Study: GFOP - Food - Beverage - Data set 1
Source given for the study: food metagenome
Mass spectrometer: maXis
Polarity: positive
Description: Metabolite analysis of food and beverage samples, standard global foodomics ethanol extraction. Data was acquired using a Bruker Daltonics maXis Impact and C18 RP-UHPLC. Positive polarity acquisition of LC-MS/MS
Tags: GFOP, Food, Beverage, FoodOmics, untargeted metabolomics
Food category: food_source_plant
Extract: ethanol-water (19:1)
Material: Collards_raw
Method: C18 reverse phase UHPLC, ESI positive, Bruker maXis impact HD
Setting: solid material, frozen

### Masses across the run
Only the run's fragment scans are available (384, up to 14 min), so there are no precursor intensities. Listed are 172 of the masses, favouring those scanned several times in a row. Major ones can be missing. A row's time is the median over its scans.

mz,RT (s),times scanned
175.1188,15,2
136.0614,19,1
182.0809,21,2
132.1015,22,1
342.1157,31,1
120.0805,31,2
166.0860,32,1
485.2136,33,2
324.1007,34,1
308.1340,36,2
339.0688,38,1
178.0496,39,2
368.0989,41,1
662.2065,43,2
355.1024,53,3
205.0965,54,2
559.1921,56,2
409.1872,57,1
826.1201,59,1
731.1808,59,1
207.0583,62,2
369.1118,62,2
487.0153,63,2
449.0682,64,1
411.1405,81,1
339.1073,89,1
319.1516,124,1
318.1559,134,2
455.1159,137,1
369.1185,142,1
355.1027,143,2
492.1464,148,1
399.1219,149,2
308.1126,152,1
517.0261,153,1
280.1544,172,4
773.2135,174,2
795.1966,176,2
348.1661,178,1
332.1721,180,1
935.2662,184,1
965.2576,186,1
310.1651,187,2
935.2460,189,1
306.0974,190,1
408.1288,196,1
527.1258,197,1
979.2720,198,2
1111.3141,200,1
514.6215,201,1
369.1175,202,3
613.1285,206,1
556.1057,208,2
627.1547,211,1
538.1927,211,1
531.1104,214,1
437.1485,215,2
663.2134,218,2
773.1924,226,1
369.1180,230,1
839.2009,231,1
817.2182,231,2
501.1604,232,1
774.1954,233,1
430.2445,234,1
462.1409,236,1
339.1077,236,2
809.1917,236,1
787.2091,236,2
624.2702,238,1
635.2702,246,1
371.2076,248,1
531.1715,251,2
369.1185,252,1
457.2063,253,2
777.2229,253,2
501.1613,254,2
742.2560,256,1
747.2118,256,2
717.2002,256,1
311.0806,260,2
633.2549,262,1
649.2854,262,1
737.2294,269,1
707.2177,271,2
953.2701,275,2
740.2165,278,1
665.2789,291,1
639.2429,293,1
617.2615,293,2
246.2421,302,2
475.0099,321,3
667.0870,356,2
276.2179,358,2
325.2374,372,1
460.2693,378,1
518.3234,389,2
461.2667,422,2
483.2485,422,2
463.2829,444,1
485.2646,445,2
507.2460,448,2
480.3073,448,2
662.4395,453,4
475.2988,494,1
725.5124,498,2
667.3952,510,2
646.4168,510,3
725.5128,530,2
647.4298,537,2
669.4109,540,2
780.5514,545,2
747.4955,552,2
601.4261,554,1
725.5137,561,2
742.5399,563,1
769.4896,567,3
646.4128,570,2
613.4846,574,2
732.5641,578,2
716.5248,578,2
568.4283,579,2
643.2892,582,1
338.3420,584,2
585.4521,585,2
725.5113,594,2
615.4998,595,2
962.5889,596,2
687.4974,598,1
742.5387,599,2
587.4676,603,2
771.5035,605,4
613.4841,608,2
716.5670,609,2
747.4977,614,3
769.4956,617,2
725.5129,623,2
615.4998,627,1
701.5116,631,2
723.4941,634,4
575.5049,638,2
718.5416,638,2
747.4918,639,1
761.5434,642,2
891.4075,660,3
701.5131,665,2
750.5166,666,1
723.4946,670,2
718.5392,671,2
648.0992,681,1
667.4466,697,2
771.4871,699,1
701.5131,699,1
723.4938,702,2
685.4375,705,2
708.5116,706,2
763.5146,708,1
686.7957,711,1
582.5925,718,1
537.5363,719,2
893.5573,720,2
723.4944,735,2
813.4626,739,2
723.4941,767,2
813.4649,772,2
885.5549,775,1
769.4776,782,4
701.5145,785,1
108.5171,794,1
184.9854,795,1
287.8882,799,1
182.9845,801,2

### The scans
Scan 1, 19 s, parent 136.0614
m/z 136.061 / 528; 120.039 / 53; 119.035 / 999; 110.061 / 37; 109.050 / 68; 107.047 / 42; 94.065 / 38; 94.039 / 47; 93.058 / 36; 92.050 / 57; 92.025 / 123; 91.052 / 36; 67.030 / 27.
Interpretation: Putatively Adenine (C5H5N5, [M+H]+): Nc1ncnc2[nH]cnc12.
Peaks: 92.025 C4H2N3+ | 94.039 C4H4N3+ | 109.050 C4H5N4+ | 119.035 C5H3N4+ | 136.061 precursor

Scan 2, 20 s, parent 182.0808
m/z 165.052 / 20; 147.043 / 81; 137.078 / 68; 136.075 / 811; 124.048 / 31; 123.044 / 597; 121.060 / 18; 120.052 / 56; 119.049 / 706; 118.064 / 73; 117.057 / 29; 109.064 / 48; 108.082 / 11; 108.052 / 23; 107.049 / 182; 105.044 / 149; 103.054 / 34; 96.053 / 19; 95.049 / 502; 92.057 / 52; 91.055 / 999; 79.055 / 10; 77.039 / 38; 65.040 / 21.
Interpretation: [M+H]+, C9H11NO3, NC(Cc1ccc(O)cc1)C(=O)O, Tyrosine [level 2].
Peaks: 77.039 C6H5+ phenyl | 91.055 C7H7+ benzyl/tropylium | 95.049 C6H7O+ from *c1ccc(O)cc1 | 103.054 C8H7+ | 107.049 C7H7O+ hydroxybenzyl | 109.064 C7H9O+ from *Cc1ccc(O)cc1 | 118.064 C8H8N+ | 119.049 C8H7O+ | 123.044 C7H7O2+ | 136.075 C8H10NO+ tyrosine immonium | 147.043 C9H7O2+

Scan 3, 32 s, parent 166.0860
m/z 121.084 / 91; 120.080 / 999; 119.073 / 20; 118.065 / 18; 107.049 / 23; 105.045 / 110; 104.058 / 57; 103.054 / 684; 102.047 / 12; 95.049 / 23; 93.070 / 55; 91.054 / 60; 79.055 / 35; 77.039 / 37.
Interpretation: Phenylalanine, C9H11NO2, [M+H]+, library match (level 2). SMILES NC(Cc1ccccc1)C(=O)O.
Peaks: 79.055 C6H7+ from *c1ccccc1 | 91.054 C7H7+ benzyl/tropylium | 93.070 C7H9+ from *Cc1ccccc1 | 95.049 C6H7O+ | 103.054 C8H7+ | 118.065 C8H8N+ | 120.080 C8H10N+ phenylalanine immonium

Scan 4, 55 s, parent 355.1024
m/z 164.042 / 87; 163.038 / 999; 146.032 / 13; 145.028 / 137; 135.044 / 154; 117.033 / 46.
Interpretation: C16H18O9, seen as [M+H]+. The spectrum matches Chlorogenic Acid, O=C(C=Cc1ccc(O)c(O)c1)OC1CC(O)(C(=O)O)CC(O)C1O (MSI level 2). Ambiguous: Cryptochlorogenic acid (O=C(C=Cc1ccc(O)c(O)c1)OC1C(O)CC(O)(C(=O)O)CC1O) fits too.
Peaks: 117.033 C8H5O+ | 135.044 C8H7O2+ | 145.028 C9H5O2+ | 163.038 C9H7O3+

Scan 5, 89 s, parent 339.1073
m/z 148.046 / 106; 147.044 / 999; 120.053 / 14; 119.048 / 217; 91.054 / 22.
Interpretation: [M+H]+ of C16H18O8; a weak lead is 4-P-Coumaroylquinic acid, O=C(C=Cc1ccc(O)cc1)OC1C(O)CC(O)(C(=O)O)CC1O or something close to it.
Peaks: 119.048 C8H7O+ | 147.044 C9H7O2+

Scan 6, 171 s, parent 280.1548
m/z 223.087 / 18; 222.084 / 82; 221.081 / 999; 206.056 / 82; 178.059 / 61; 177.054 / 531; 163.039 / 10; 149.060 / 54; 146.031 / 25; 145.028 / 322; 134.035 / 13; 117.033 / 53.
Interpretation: [M]+ of C15H22NO4, probably Feruloylcholine, COc1cc(C=CC(=O)OCC[N+](C)(C)C)ccc1O. Class: Cinnamic acids and derivatives.
Chance of each structure for C15H22NO4 [M]+: Feruloylcholine, COc1cc(C=CC(=O)OCC[N+](C)(C)C)ccc1O: 0.77 | COc1ccc(C=CC(=O)OCC[N+](C)(C)C)cc1O: 0.05 | something else: 0.18
Peaks: 117.033 C8H5O+ | 145.028 C9H5O2+ | 149.060 C9H9O2+ from *C=Cc1ccc(O)c(OC)c1 | 177.054 C10H9O3+ feruloyl acylium | 221.081 C12H13O4+ from *CCOC(=O)C=Cc1ccc(O)c(OC)c1

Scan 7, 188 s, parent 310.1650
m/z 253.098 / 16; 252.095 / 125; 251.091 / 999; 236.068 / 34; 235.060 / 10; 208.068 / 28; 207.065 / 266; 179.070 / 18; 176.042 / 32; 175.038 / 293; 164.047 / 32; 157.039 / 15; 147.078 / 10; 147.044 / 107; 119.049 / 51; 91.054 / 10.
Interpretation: Putatively Sinapine (C16H24NO5, [M]+): COc1cc(C=CC(=O)OCC[N+](C)(C)C)cc(OC)c1O.
Peaks: 119.049 C8H7O+ | 147.044 C9H7O2+ coumaroyl acylium | 179.070 C10H11O3+ from *C=Cc1cc(OC)c(O)c(OC)c1 | 207.065 C11H11O4+ from *C(=O)C=Cc1cc(OC)c(O)c(OC)c1 | 251.091 C13H15O5+ from *CCOC(=O)C=Cc1cc(OC)c(O)c(OC)c1

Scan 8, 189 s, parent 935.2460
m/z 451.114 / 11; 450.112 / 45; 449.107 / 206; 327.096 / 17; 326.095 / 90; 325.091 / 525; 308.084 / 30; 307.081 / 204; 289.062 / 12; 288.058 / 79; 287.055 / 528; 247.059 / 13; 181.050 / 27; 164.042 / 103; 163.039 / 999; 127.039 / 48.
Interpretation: [M+H]+ of C42H46O24; a weak lead is O=C(C=Cc1ccc(O)c(O)c1)OC1C(OC2C(Oc3c(-c4ccc(O)cc4)oc4cc(OC5OC(CO)C(O)C(O)C5O)cc(O)c4c3=O)OC(CO)C(O)C2O)OC(CO)C(O)C1O or something close to it.
Chance of each structure for C42H46O24 [M+H]+: O=C(C=Cc1ccc(O)c(O)c1)OC1C(OC2C(Oc3c(-c4ccc(O)cc4)oc4cc(OC5OC(CO)C(O)C(O)C5O)cc(O)c4c3=O)OC(CO)C(O)C2O)OC(CO)C(O)C1O: 0.34 | O=C(C=Cc1ccc(O)c(O)c1)OC1C(O)C(CO)OC(OC2C(Oc3c(-c4ccc(O)cc4)oc4cc(OC5OC(CO)C(O)C(O)C5O)cc(O)c4c3=O)OC(CO)C(O)C2O)C1O: 0.06 | O=C(C=Cc1ccc(O)c(O)c1)OCC1OC(OC2C(Oc3c(-c4ccc(O)cc4)oc4cc(OC5OC(CO)C(O)C(O)C5O)cc(O)c4c3=O)OC(CO)C(O)C2O)C(O)C(O)C1O: 0.06 | O=C(C=Cc1ccc(O)c(O)c1)OCC1OC(Oc2c(-c3ccc(O)cc3)oc3cc(OC4OC(CO)C(O)C(O)C4O)cc(O)c3c2=O)C(OC2OC(CO)C(O)C(O)C2O)C(O)C1O: 0.06 | something else: 0.48
Peaks: 127.039 C6H7O3+ | 163.039 C9H7O3+ | 287.055 C15H11O6+ | 307.081 C15H15O7+ | 325.091 C15H17O8+ | 449.107 C21H21O11+

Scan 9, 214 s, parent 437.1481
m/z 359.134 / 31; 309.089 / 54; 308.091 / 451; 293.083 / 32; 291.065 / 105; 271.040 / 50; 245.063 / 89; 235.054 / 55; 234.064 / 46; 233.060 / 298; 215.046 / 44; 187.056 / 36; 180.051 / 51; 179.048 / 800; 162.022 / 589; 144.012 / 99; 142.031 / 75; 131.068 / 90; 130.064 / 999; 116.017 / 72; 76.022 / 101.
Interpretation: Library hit: O=C(O)CNC(=O)C(CS)NC(=O)CCC(NCc1c[nH]c2ccccc12)C(=O)O; C19H24N4O6S; [M+H]+.
Peaks: 76.022 C2H6NS+ | 142.031 C6H8NOS+ | 144.012 C5H6NO2S+ | 162.022 C5H8NO3S+ from *C(CS)C(=O)NCC(=O)O | 187.056 C12H11S+ | 215.046 C11H7N2O3+ | 245.063 C14H13O2S+

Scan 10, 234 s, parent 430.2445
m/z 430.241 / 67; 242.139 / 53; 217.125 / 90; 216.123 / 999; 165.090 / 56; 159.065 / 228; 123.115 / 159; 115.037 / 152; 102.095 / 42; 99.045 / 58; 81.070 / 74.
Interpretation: [M+H]+ of C21H35NO8, probably COC(=O)CCC(=O)OCCN1C(C)(C)CC(OC(=O)CCC(=O)OC)CC1(C)C.
Chance of each structure for C21H35NO8 [M+H]+: COC(=O)CCC(=O)OCCN1C(C)(C)CC(OC(=O)CCC(=O)OC)CC1(C)C: 0.78 | something else: 0.22
Peaks: 81.070 C6H9+ | 159.065 C7H11O4+ from *CCOC(=O)CCC(=O)OC | 165.090 C10H13O2+ | 216.123 C10H18NO4+ | 242.139 C12H20NO4+ | 430.241 precursor

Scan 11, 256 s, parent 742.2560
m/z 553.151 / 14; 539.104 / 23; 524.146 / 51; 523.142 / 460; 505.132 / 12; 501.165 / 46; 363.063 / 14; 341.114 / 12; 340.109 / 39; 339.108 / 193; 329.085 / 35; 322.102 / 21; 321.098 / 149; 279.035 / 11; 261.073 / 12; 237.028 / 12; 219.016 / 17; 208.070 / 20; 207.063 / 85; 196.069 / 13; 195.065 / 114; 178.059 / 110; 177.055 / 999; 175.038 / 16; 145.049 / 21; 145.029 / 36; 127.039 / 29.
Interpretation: [M+NH4]+ of C33H40O18; a weak lead is COc1cc(C=CC(=O)OC2C(O)C(CO)OC(OC3(CO)OC(COC(=O)C=Cc4cc(OC)c(O)c(OC)c4)C(O)C3O)C2O)ccc1O or something close to it. Class: Cinnamic acids and derivatives.
Peaks: 177.055 C10H9O3+ | 195.065 C10H11O4+ | 339.108 C16H19O8+ | 501.165 C15H33O18+ | 523.142 C24H27O13+

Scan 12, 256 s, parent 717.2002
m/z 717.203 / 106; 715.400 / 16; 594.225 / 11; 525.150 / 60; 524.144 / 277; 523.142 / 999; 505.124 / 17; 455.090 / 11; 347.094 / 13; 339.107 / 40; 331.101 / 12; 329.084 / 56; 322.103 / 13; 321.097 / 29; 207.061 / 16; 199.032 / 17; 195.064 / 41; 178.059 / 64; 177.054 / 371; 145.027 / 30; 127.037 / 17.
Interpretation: [M+Na]+ of C32H38O17: 1,2-Diferuloylgentiobiose, COc1cc(C=CC(=O)OC2OC(COC3OC(CO)C(O)C(O)C3O)C(O)C(O)C2OC(=O)C=Cc2ccc(O)c(OC)c2)ccc1O, or an isomer much like it.
Peaks: 177.054 C10H9O3+ | 195.064 C10H11O4+ | 339.107 C16H19O8+ | 717.203 precursor

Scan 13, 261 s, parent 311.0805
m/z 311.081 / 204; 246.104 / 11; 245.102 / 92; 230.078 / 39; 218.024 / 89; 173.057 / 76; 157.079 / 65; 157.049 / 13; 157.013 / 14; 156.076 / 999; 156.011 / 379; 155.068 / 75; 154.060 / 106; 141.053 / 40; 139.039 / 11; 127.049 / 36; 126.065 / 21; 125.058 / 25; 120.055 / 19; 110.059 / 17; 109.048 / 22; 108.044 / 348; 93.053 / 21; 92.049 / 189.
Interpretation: [M+H]+ of C12H14N4O4S, probably Sulfadimethoxine, COc1cc(NS(=O)(=O)c2ccc(N)cc2)nc(OC)n1.
Chance of each structure for C12H14N4O4S [M+H]+: Sulfadimethoxine, COc1cc(NS(=O)(=O)c2ccc(N)cc2)nc(OC)n1: 0.79 | sulphamoprine, COc1cc(OC)nc(NS(=O)(=O)c2ccc(N)cc2)n1: 0.09 | Sulfadoxine, COc1ncnc(NS(=O)(=O)c2ccc(N)cc2)c1OC: 0.05 | something else: 0.07
Peaks: 92.049 C6H6N+ from *c1ccc(N)cc1 | 108.044 C6H6NO+ | 154.060 C6H8N3O2+ from *Nc1cc(OC)nc(OC)n1 | 156.011 C6H6NO2S+ from *S(=O)(=O)c1ccc(N)cc1 | 156.076 C6H10N3O2+ from *Nc1cc(OC)nc(OC)n1 | 218.024 C6H8N3O4S+ from *S(=O)(=O)Nc1cc(OC)nc(OC)n1 | 245.102 C12H13N4O2+ | 311.081 precursor

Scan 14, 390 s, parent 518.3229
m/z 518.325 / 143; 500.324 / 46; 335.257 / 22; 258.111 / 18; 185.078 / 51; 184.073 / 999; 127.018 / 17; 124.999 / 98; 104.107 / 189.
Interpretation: Fragments are those of a lysophosphatidylcholine. Mass fits LPC 18:3, C26H48NO7P, as [M+H]+.
Peaks: 104.107 C5H14NO+ | 124.999 C2H6O4P+ | 184.073 C5H15NO4P+ | 518.325 precursor

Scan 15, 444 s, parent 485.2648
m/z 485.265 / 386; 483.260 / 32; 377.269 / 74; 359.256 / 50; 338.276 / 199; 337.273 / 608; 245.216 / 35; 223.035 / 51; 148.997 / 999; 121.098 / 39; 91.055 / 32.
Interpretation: [M+Na]+ of C23H43O7P; a weak lead is CCCCCC=CCC=CCCCCCCCC(=O)OCC(O)COP(=O)(O)OCC or something close to it. Class: Glycerophospholipids.
Chance of each structure for C23H43O7P [M+Na]+: CCCCCC=CCC=CCCCCCCCC(=O)OCC(O)COP(=O)(O)OCC: 0.35 | CCCCCC=CCC=CCCCCCCCC(=O)OCC(O)COP(=O)(OC)OC (in silico): 0.07 | something else: 0.58
Peaks: 148.997 C2H7NaO4P+ | 223.035 C5H13NaO6P+ | 337.273 C21H37O3+ | 359.256 C21H36NaO3+ | 377.269 C23H37O4+

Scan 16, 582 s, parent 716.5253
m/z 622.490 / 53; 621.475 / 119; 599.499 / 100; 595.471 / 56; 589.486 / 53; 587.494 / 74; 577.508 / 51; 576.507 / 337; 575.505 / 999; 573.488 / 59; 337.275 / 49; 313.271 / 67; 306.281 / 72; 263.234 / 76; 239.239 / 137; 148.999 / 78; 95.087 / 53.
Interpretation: phosphatidylethanolamine; PE 34:2; C39H74NO8P; [M+H]+.
Peaks: 148.999 C4H6O4P+ | 313.271 C19H37O3+ | 337.275 C21H37O3+ | 573.488 C37H65O4+ | 575.505 C37H67O4+

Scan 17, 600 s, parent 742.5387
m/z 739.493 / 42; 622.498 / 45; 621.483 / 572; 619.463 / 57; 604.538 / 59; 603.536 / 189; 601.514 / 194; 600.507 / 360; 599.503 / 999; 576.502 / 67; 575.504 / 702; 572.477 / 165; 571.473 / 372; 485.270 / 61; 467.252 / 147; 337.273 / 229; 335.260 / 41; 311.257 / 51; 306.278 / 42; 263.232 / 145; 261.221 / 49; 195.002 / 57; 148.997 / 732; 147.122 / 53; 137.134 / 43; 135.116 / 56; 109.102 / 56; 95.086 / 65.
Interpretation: Likely the lipid PE 36:3 (C41H76NO8P, [M+H]+).
Peaks: 95.086 C7H11+ | 109.102 C8H13+ | 135.116 C10H15+ | 261.221 C18H29O+ | 306.278 C20H36NO+ | 311.257 C19H35O3+ | 337.273 C21H37O3+ | 571.473 C37H63O4+ | 575.504 C37H67O4+ | 599.503 C39H67O4+ | 601.514 C39H69O4+ | 603.536 C39H71O4+ | 621.483 C34H70O7P+ | 622.498 C37H69NO4P+

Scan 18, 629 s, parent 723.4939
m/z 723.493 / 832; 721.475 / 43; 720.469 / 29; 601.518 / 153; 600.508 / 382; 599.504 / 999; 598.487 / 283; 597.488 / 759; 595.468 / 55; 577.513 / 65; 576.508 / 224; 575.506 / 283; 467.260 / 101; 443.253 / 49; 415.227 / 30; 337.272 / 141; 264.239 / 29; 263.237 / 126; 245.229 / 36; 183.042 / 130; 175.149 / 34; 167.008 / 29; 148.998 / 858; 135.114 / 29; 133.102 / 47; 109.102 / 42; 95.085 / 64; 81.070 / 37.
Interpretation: [M+Na]+ of C39H73O8P; a weak lead is 1-palmitoyl-2-linoleoyl-glycero-3-phosphoethanol, CCCCCC=CCC=CCCCCCCCC(=O)OC(COC(=O)CCCCCCCCCCCCCCC)COP(=O)(O)OCC or something close to it. This scan alone may not settle the call.
Chance of each structure for C39H73O8P [M+Na]+: 1-palmitoyl-2-linoleoyl-glycero-3-phosphoethanol, CCCCCC=CCC=CCCCCCCCC(=O)OC(COC(=O)CCCCCCCCCCCCCCC)COP(=O)(O)OCC: 0.10 | CCCCCC=CCC=CCCCCCCCC(=O)OC(COC(=O)C(C)CCCCCCCCCCCCC)COP(=O)(O)OCC: 0.07 | CCCCC=CCC=CCCCCCCCC(=O)OC(COC(=O)CCCCCCCCCCCCCCCC)COP(=O)(O)OCC: 0.05 | CCCC=CCC=CCCCCCCCC(=O)OC(COC(=O)CCCCCCCCCCCCCCCCC)COP(=O)(O)OCC: 0.03 | something else: 0.75
Peaks: 95.085 C7H11+ | 109.102 C8H13+ | 133.102 C10H13+ | 148.998 C2H7NaO4P+ | 263.237 C18H31O+ | 599.504 C37H68NaO4+ | 601.518 C37H70NaO4+ | 723.493 precursor

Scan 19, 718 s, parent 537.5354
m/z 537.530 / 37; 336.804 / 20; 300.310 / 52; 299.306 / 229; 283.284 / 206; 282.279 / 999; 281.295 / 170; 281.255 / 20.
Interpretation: [M+H]+ of C34H68N2O2; a weak lead is N-[2-(hexadecanoylamino)ethyl]hexadecanamide, CCCCCCCCCCCCCCCC(=O)NCCNC(=O)CCCCCCCCCCCCCCC or something close to it.
Peaks: 281.295 C18H37N2+ | 282.279 C18H36NO+ | 299.306 C18H39N2O+ | 537.530 precursor

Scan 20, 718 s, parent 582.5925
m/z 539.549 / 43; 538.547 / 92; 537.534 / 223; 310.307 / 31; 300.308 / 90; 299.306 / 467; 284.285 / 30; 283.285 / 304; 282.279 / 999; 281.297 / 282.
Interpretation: [M+NH4]+ of C36H72N2O2; probably N-[2-(hexadecanoylamino)ethyl]octadecanamide, CCCCCCCCCCCCCCCCCC(=O)NCCNC(=O)CCCCCCCCCCCCCCC or a near isomer.
Peaks: 282.279 C18H36NO+ | 299.306 C18H39N2O+ | 537.534 C34H69N2O2+

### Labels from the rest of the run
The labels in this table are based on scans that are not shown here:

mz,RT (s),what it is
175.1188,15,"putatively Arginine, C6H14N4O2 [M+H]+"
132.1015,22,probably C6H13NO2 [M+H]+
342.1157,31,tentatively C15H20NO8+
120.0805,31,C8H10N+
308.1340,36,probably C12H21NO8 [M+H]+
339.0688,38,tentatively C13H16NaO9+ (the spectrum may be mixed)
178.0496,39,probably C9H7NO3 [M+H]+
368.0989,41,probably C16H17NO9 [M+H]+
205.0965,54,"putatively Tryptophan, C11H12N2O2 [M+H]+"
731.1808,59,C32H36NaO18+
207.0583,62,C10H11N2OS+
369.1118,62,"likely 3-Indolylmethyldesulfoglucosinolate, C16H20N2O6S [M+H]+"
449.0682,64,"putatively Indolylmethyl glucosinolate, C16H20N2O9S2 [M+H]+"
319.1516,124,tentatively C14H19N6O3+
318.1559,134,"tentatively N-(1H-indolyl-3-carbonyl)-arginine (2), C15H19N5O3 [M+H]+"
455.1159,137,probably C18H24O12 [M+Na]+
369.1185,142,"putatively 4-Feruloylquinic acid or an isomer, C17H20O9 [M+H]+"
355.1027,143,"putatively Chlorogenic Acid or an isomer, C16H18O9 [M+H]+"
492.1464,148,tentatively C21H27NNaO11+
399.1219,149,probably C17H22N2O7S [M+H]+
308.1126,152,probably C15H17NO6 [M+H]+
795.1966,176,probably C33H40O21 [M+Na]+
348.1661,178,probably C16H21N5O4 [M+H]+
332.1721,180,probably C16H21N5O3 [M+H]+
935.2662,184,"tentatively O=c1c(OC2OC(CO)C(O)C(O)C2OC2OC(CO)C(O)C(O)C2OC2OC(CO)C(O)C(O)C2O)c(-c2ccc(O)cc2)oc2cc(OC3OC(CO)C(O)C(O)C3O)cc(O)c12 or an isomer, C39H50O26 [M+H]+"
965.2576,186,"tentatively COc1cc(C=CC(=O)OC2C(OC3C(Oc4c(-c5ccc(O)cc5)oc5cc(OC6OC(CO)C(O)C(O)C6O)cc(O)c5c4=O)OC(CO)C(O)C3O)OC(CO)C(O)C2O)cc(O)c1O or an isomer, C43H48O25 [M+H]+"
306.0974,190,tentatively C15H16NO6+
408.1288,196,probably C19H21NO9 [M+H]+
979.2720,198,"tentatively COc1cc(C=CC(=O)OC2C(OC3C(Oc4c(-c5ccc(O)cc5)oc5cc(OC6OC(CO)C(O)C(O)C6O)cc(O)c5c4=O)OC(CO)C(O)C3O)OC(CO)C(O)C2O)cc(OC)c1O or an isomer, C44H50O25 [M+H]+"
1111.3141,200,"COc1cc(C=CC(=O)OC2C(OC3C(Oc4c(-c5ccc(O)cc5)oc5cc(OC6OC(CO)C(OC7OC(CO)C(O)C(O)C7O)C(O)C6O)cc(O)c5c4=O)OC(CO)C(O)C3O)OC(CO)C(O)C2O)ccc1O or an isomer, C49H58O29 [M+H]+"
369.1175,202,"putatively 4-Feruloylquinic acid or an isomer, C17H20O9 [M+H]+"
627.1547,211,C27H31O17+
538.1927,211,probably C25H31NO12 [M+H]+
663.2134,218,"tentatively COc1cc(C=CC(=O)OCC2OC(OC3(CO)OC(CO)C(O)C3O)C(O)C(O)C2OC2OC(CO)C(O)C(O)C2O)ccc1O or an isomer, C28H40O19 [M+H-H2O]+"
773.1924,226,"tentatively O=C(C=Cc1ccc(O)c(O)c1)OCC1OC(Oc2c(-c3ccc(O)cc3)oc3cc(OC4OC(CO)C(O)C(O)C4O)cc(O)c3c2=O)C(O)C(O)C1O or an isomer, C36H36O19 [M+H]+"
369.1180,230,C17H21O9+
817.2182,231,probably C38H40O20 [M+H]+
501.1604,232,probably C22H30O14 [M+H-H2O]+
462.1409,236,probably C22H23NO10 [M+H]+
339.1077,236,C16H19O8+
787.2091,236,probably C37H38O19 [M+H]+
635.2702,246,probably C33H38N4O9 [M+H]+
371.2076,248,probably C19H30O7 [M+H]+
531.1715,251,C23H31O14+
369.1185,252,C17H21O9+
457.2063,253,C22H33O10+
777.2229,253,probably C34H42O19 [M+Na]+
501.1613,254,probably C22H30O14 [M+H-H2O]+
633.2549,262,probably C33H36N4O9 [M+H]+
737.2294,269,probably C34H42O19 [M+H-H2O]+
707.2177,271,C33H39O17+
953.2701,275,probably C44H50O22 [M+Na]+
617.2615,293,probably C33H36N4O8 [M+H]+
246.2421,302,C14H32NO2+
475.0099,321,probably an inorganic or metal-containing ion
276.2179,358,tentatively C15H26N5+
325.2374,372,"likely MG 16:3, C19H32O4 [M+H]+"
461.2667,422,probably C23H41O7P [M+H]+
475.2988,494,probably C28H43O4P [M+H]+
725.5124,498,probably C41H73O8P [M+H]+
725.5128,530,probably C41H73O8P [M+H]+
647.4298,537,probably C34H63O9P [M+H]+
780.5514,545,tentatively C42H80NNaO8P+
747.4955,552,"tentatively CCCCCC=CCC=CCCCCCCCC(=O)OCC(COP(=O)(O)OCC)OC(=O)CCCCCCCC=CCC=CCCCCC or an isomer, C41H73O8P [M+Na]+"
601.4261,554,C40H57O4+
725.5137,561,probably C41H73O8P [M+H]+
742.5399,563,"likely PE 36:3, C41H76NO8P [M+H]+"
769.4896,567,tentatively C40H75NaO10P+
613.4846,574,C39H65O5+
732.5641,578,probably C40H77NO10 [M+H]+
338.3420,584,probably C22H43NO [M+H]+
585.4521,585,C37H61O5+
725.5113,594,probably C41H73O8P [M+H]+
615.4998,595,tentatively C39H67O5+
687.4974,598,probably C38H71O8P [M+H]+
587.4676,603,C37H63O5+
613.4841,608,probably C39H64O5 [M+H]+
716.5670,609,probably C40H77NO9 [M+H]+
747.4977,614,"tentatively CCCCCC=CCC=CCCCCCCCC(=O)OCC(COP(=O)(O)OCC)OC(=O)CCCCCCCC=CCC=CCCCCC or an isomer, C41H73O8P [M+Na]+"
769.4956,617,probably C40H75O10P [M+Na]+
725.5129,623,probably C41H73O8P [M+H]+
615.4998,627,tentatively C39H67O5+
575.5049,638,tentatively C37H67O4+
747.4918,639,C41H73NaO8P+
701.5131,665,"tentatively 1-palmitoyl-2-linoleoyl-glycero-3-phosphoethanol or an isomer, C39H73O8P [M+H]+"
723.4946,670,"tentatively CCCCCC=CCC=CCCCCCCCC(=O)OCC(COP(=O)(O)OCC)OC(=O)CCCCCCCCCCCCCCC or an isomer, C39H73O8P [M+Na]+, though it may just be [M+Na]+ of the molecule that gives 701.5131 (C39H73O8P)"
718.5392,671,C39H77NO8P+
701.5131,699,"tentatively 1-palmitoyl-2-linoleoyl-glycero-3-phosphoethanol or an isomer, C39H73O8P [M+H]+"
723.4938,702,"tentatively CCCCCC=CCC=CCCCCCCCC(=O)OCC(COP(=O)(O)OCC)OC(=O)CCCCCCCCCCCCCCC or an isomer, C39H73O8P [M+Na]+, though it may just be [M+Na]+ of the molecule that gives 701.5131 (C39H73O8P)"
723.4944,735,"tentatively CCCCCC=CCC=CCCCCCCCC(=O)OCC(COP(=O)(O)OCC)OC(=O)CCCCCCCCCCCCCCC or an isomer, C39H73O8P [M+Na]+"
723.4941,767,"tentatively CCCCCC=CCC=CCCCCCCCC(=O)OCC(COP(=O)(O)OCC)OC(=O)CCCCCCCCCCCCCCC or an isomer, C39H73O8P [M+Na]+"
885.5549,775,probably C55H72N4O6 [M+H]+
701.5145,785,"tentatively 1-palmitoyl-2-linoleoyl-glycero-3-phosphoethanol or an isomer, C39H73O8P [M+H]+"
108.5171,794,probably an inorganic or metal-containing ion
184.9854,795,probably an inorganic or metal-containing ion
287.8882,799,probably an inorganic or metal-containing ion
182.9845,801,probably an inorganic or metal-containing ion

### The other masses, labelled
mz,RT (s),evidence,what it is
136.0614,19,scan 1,"putatively Adenine, C5H5N5 [M+H]+"
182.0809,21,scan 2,"putatively Tyrosine, C9H11NO3 [M+H]+"
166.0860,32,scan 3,"putatively Phenylalanine, C9H11NO2 [M+H]+"
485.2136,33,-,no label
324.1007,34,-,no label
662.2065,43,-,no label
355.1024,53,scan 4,"putatively Chlorogenic Acid or an isomer, C16H18O9 [M+H]+"
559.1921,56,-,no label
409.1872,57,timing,probably [2M+H]+ of the molecule that gives 205.0965 (putatively Tryptophan)
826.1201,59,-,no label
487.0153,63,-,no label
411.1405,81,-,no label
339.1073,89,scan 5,"tentatively 4-P-Coumaroylquinic acid or an isomer, C16H18O8 [M+H]+"
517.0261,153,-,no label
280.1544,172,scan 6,"likely Feruloylcholine, C15H22NO4 [M]+"
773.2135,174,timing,probably [M+H]+ of the molecule that gives 795.1966 (C33H40O21)
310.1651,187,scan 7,"putatively Sinapine, C16H24NO5 [M]+"
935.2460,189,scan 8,"tentatively O=C(C=Cc1ccc(O)c(O)c1)OC1C(OC2C(Oc3c(-c4ccc(O)cc4)oc4cc(OC5OC(CO)C(O)C(O)C5O)cc(O)c4c3=O)OC(CO)C(O)C2O)OC(CO)C(O)C1O or an isomer, C42H46O24 [M+H]+"
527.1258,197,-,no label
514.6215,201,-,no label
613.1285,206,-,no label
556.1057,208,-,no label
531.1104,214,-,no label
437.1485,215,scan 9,"putatively O=C(O)CNC(=O)C(CS)NC(=O)CCC(NCc1c[nH]c2ccccc12)C(=O)O, C19H24N4O6S [M+H]+"
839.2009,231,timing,probably [M+Na]+ of the molecule that gives 817.2182 (C38H40O20)
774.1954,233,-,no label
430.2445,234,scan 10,"likely COC(=O)CCC(=O)OCCN1C(C)(C)CC(OC(=O)CCC(=O)OC)CC1(C)C, C21H35NO8 [M+H]+, usually a lab contaminant"
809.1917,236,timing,probably [M+Na]+ of the molecule that gives 787.2091 (C37H38O19)
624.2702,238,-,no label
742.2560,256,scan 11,"tentatively COc1cc(C=CC(=O)OC2C(O)C(CO)OC(OC3(CO)OC(COC(=O)C=Cc4cc(OC)c(O)c(OC)c4)C(O)C3O)C2O)ccc1O or an isomer, C33H40O18 [M+NH4]+"
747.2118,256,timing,probably [M+Na]+ of the molecule that gives 742.2560 (C33H40O18)
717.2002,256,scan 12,"1,2-Diferuloylgentiobiose or an isomer, C32H38O17 [M+Na]+"
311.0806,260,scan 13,"likely Sulfadimethoxine, C12H14N4O4S [M+H]+, often an added standard"
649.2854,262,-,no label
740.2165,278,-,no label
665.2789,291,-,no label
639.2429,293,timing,probably [M+Na]+ of the molecule that gives 617.2615 (C33H36N4O8)
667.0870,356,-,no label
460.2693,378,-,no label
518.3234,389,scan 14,"LPC 18:3, C26H48NO7P [M+H]+"
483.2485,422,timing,probably [M+Na]+ of the molecule that gives 461.2667 (C23H41O7P)
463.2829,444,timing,probably [M+H]+ of the molecule that gives 485.2646 (tentatively CCCCCC=CCC=CCCCCCCCC(=O)OCC(O)COP(=O)(O)OCC or an isomer)
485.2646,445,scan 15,"tentatively CCCCCC=CCC=CCCCCCCCC(=O)OCC(O)COP(=O)(O)OCC or an isomer, C23H43O7P [M+Na]+"
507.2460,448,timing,probably [M+2Na-H]+ of the molecule that gives 485.2646 (tentatively CCCCCC=CCC=CCCCCCCCC(=O)OCC(O)COP(=O)(O)OCC or an isomer)
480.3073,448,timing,probably [M+NH4]+ of the molecule that gives 485.2646 (tentatively CCCCCC=CCC=CCCCCCCCC(=O)OCC(O)COP(=O)(O)OCC or an isomer)
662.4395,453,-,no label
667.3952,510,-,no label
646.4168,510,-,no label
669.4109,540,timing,probably [M+Na]+ of the molecule that gives 647.4298 (C34H63O9P)
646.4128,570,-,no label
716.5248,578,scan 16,"PE 34:2, C39H74NO8P [M+H]+"
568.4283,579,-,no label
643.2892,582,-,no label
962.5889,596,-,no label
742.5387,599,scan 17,"likely PE 36:3, C41H76NO8P [M+H]+"
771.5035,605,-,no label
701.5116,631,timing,probably [M+H]+ of the molecule that gives 723.4941 (C39H73O8P)
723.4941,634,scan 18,"tentatively 1-palmitoyl-2-linoleoyl-glycero-3-phosphoethanol or an isomer, C39H73O8P [M+Na]+"
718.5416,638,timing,probably [M+NH4]+ of the molecule that gives 723.4941 (C39H73O8P)
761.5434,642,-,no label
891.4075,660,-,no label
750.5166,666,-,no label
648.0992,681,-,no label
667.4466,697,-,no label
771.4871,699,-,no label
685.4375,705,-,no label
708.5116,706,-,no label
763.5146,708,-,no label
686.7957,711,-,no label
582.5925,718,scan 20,"likely N-[2-(hexadecanoylamino)ethyl]octadecanamide or an isomer, C36H72N2O2 [M+NH4]+, usually a lab contaminant"
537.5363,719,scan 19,"tentatively N-[2-(hexadecanoylamino)ethyl]hexadecanamide or an isomer, C34H68N2O2 [M+H]+, usually a lab contaminant"
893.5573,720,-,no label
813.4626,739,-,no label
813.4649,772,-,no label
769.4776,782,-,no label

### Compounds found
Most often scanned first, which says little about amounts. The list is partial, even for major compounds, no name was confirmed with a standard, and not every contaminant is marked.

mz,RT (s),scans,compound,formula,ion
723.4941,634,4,tentatively 1-palmitoyl-2-linoleoyl-glycero-3-phosphoethanol or an isomer,C39H73O8P,[M+Na]+
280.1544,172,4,likely Feruloylcholine,C15H22NO4,[M]+
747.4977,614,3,tentatively CCCCCC=CCC=CCCCCCCCC(=O)OCC(COP(=O)(O)OCC)OC(=O)CCCCCCCC=CCC=CCCCCC or an isomer,C41H73O8P,[M+Na]+
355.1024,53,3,putatively Chlorogenic Acid or an isomer,C16H18O9,[M+H]+
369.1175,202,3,putatively 4-Feruloylquinic acid or an isomer,C17H20O9,[M+H]+
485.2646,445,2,tentatively CCCCCC=CCC=CCCCCCCCC(=O)OCC(O)COP(=O)(O)OCC or an isomer,C23H43O7P,[M+Na]+
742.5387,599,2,likely PE 36:3,C41H76NO8P,[M+H]+
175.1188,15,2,putatively Arginine,C6H14N4O2,[M+H]+
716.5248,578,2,PE 34:2,C39H74NO8P,[M+H]+
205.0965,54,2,putatively Tryptophan,C11H12N2O2,[M+H]+
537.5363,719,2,"tentatively N-[2-(hexadecanoylamino)ethyl]hexadecanamide or an isomer, usually a lab contaminant",C34H68N2O2,[M+H]+
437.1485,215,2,putatively O=C(O)CNC(=O)C(CS)NC(=O)CCC(NCc1c[nH]c2ccccc12)C(=O)O,C19H24N4O6S,[M+H]+
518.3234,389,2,LPC 18:3,C26H48NO7P,[M+H]+
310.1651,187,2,putatively Sinapine,C16H24NO5,[M]+
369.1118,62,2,likely 3-Indolylmethyldesulfoglucosinolate,C16H20N2O6S,[M+H]+
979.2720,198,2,tentatively COc1cc(C=CC(=O)OC2C(OC3C(Oc4c(-c5ccc(O)cc5)oc5cc(OC6OC(CO)C(O)C(O)C6O)cc(O)c5c4=O)OC(CO)C(O)C3O)OC(CO)C(O)C2O)cc(OC)c1O or an isomer,C44H50O25,[M+H]+
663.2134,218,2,tentatively COc1cc(C=CC(=O)OCC2OC(OC3(CO)OC(CO)C(O)C3O)C(O)C(O)C2OC2OC(CO)C(O)C(O)C2O)ccc1O or an isomer,C28H40O19,[M+H-H2O]+
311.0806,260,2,"likely Sulfadimethoxine, often an added standard",C12H14N4O4S,[M+H]+
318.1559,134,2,tentatively N-(1H-indolyl-3-carbonyl)-arginine (2),C15H19N5O3,[M+H]+
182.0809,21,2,putatively Tyrosine,C9H11NO3,[M+H]+
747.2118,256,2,tentatively COc1cc(C=CC(=O)OC2C(O)C(CO)OC(OC3(CO)OC(COC(=O)C=Cc4cc(OC)c(O)c(OC)c4)C(O)C3O)C2O)ccc1O or an isomer,C33H40O18,probably [M+Na]+
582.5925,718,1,"likely N-[2-(hexadecanoylamino)ethyl]octadecanamide or an isomer, usually a lab contaminant",C36H72N2O2,[M+NH4]+
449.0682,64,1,putatively Indolylmethyl glucosinolate,C16H20N2O9S2,[M+H]+
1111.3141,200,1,COc1cc(C=CC(=O)OC2C(OC3C(Oc4c(-c5ccc(O)cc5)oc5cc(OC6OC(CO)C(OC7OC(CO)C(O)C(O)C7O)C(O)C6O)cc(O)c5c4=O)OC(CO)C(O)C3O)OC(CO)C(O)C2O)ccc1O or an isomer,C49H58O29,[M+H]+
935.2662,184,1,tentatively O=c1c(OC2OC(CO)C(O)C(O)C2OC2OC(CO)C(O)C(O)C2OC2OC(CO)C(O)C(O)C2O)c(-c2ccc(O)cc2)oc2cc(OC3OC(CO)C(O)C(O)C3O)cc(O)c12 or an isomer,C39H50O26,[M+H]+
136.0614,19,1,putatively Adenine,C5H5N5,[M+H]+
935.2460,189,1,tentatively O=C(C=Cc1ccc(O)c(O)c1)OC1C(OC2C(Oc3c(-c4ccc(O)cc4)oc4cc(OC5OC(CO)C(O)C(O)C5O)cc(O)c4c3=O)OC(CO)C(O)C2O)OC(CO)C(O)C1O or an isomer,C42H46O24,[M+H]+
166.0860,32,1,putatively Phenylalanine,C9H11NO2,[M+H]+
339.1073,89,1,tentatively 4-P-Coumaroylquinic acid or an isomer,C16H18O8,[M+H]+
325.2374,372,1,likely MG 16:3,C19H32O4,[M+H]+
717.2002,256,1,"1,2-Diferuloylgentiobiose or an isomer",C32H38O17,[M+Na]+
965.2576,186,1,tentatively COc1cc(C=CC(=O)OC2C(OC3C(Oc4c(-c5ccc(O)cc5)oc5cc(OC6OC(CO)C(O)C(O)C6O)cc(O)c5c4=O)OC(CO)C(O)C3O)OC(CO)C(O)C2O)cc(O)c1O or an isomer,C43H48O25,[M+H]+
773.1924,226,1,tentatively O=C(C=Cc1ccc(O)c(O)c1)OCC1OC(Oc2c(-c3ccc(O)cc3)oc3cc(OC4OC(CO)C(O)C(O)C4O)cc(O)c3c2=O)C(O)C(O)C1O or an isomer,C36H36O19,[M+H]+
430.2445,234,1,"likely COC(=O)CCC(=O)OCCN1C(C)(C)CC(OC(=O)CCC(=O)OC)CC1(C)C, usually a lab contaminant",C21H35NO8,[M+H]+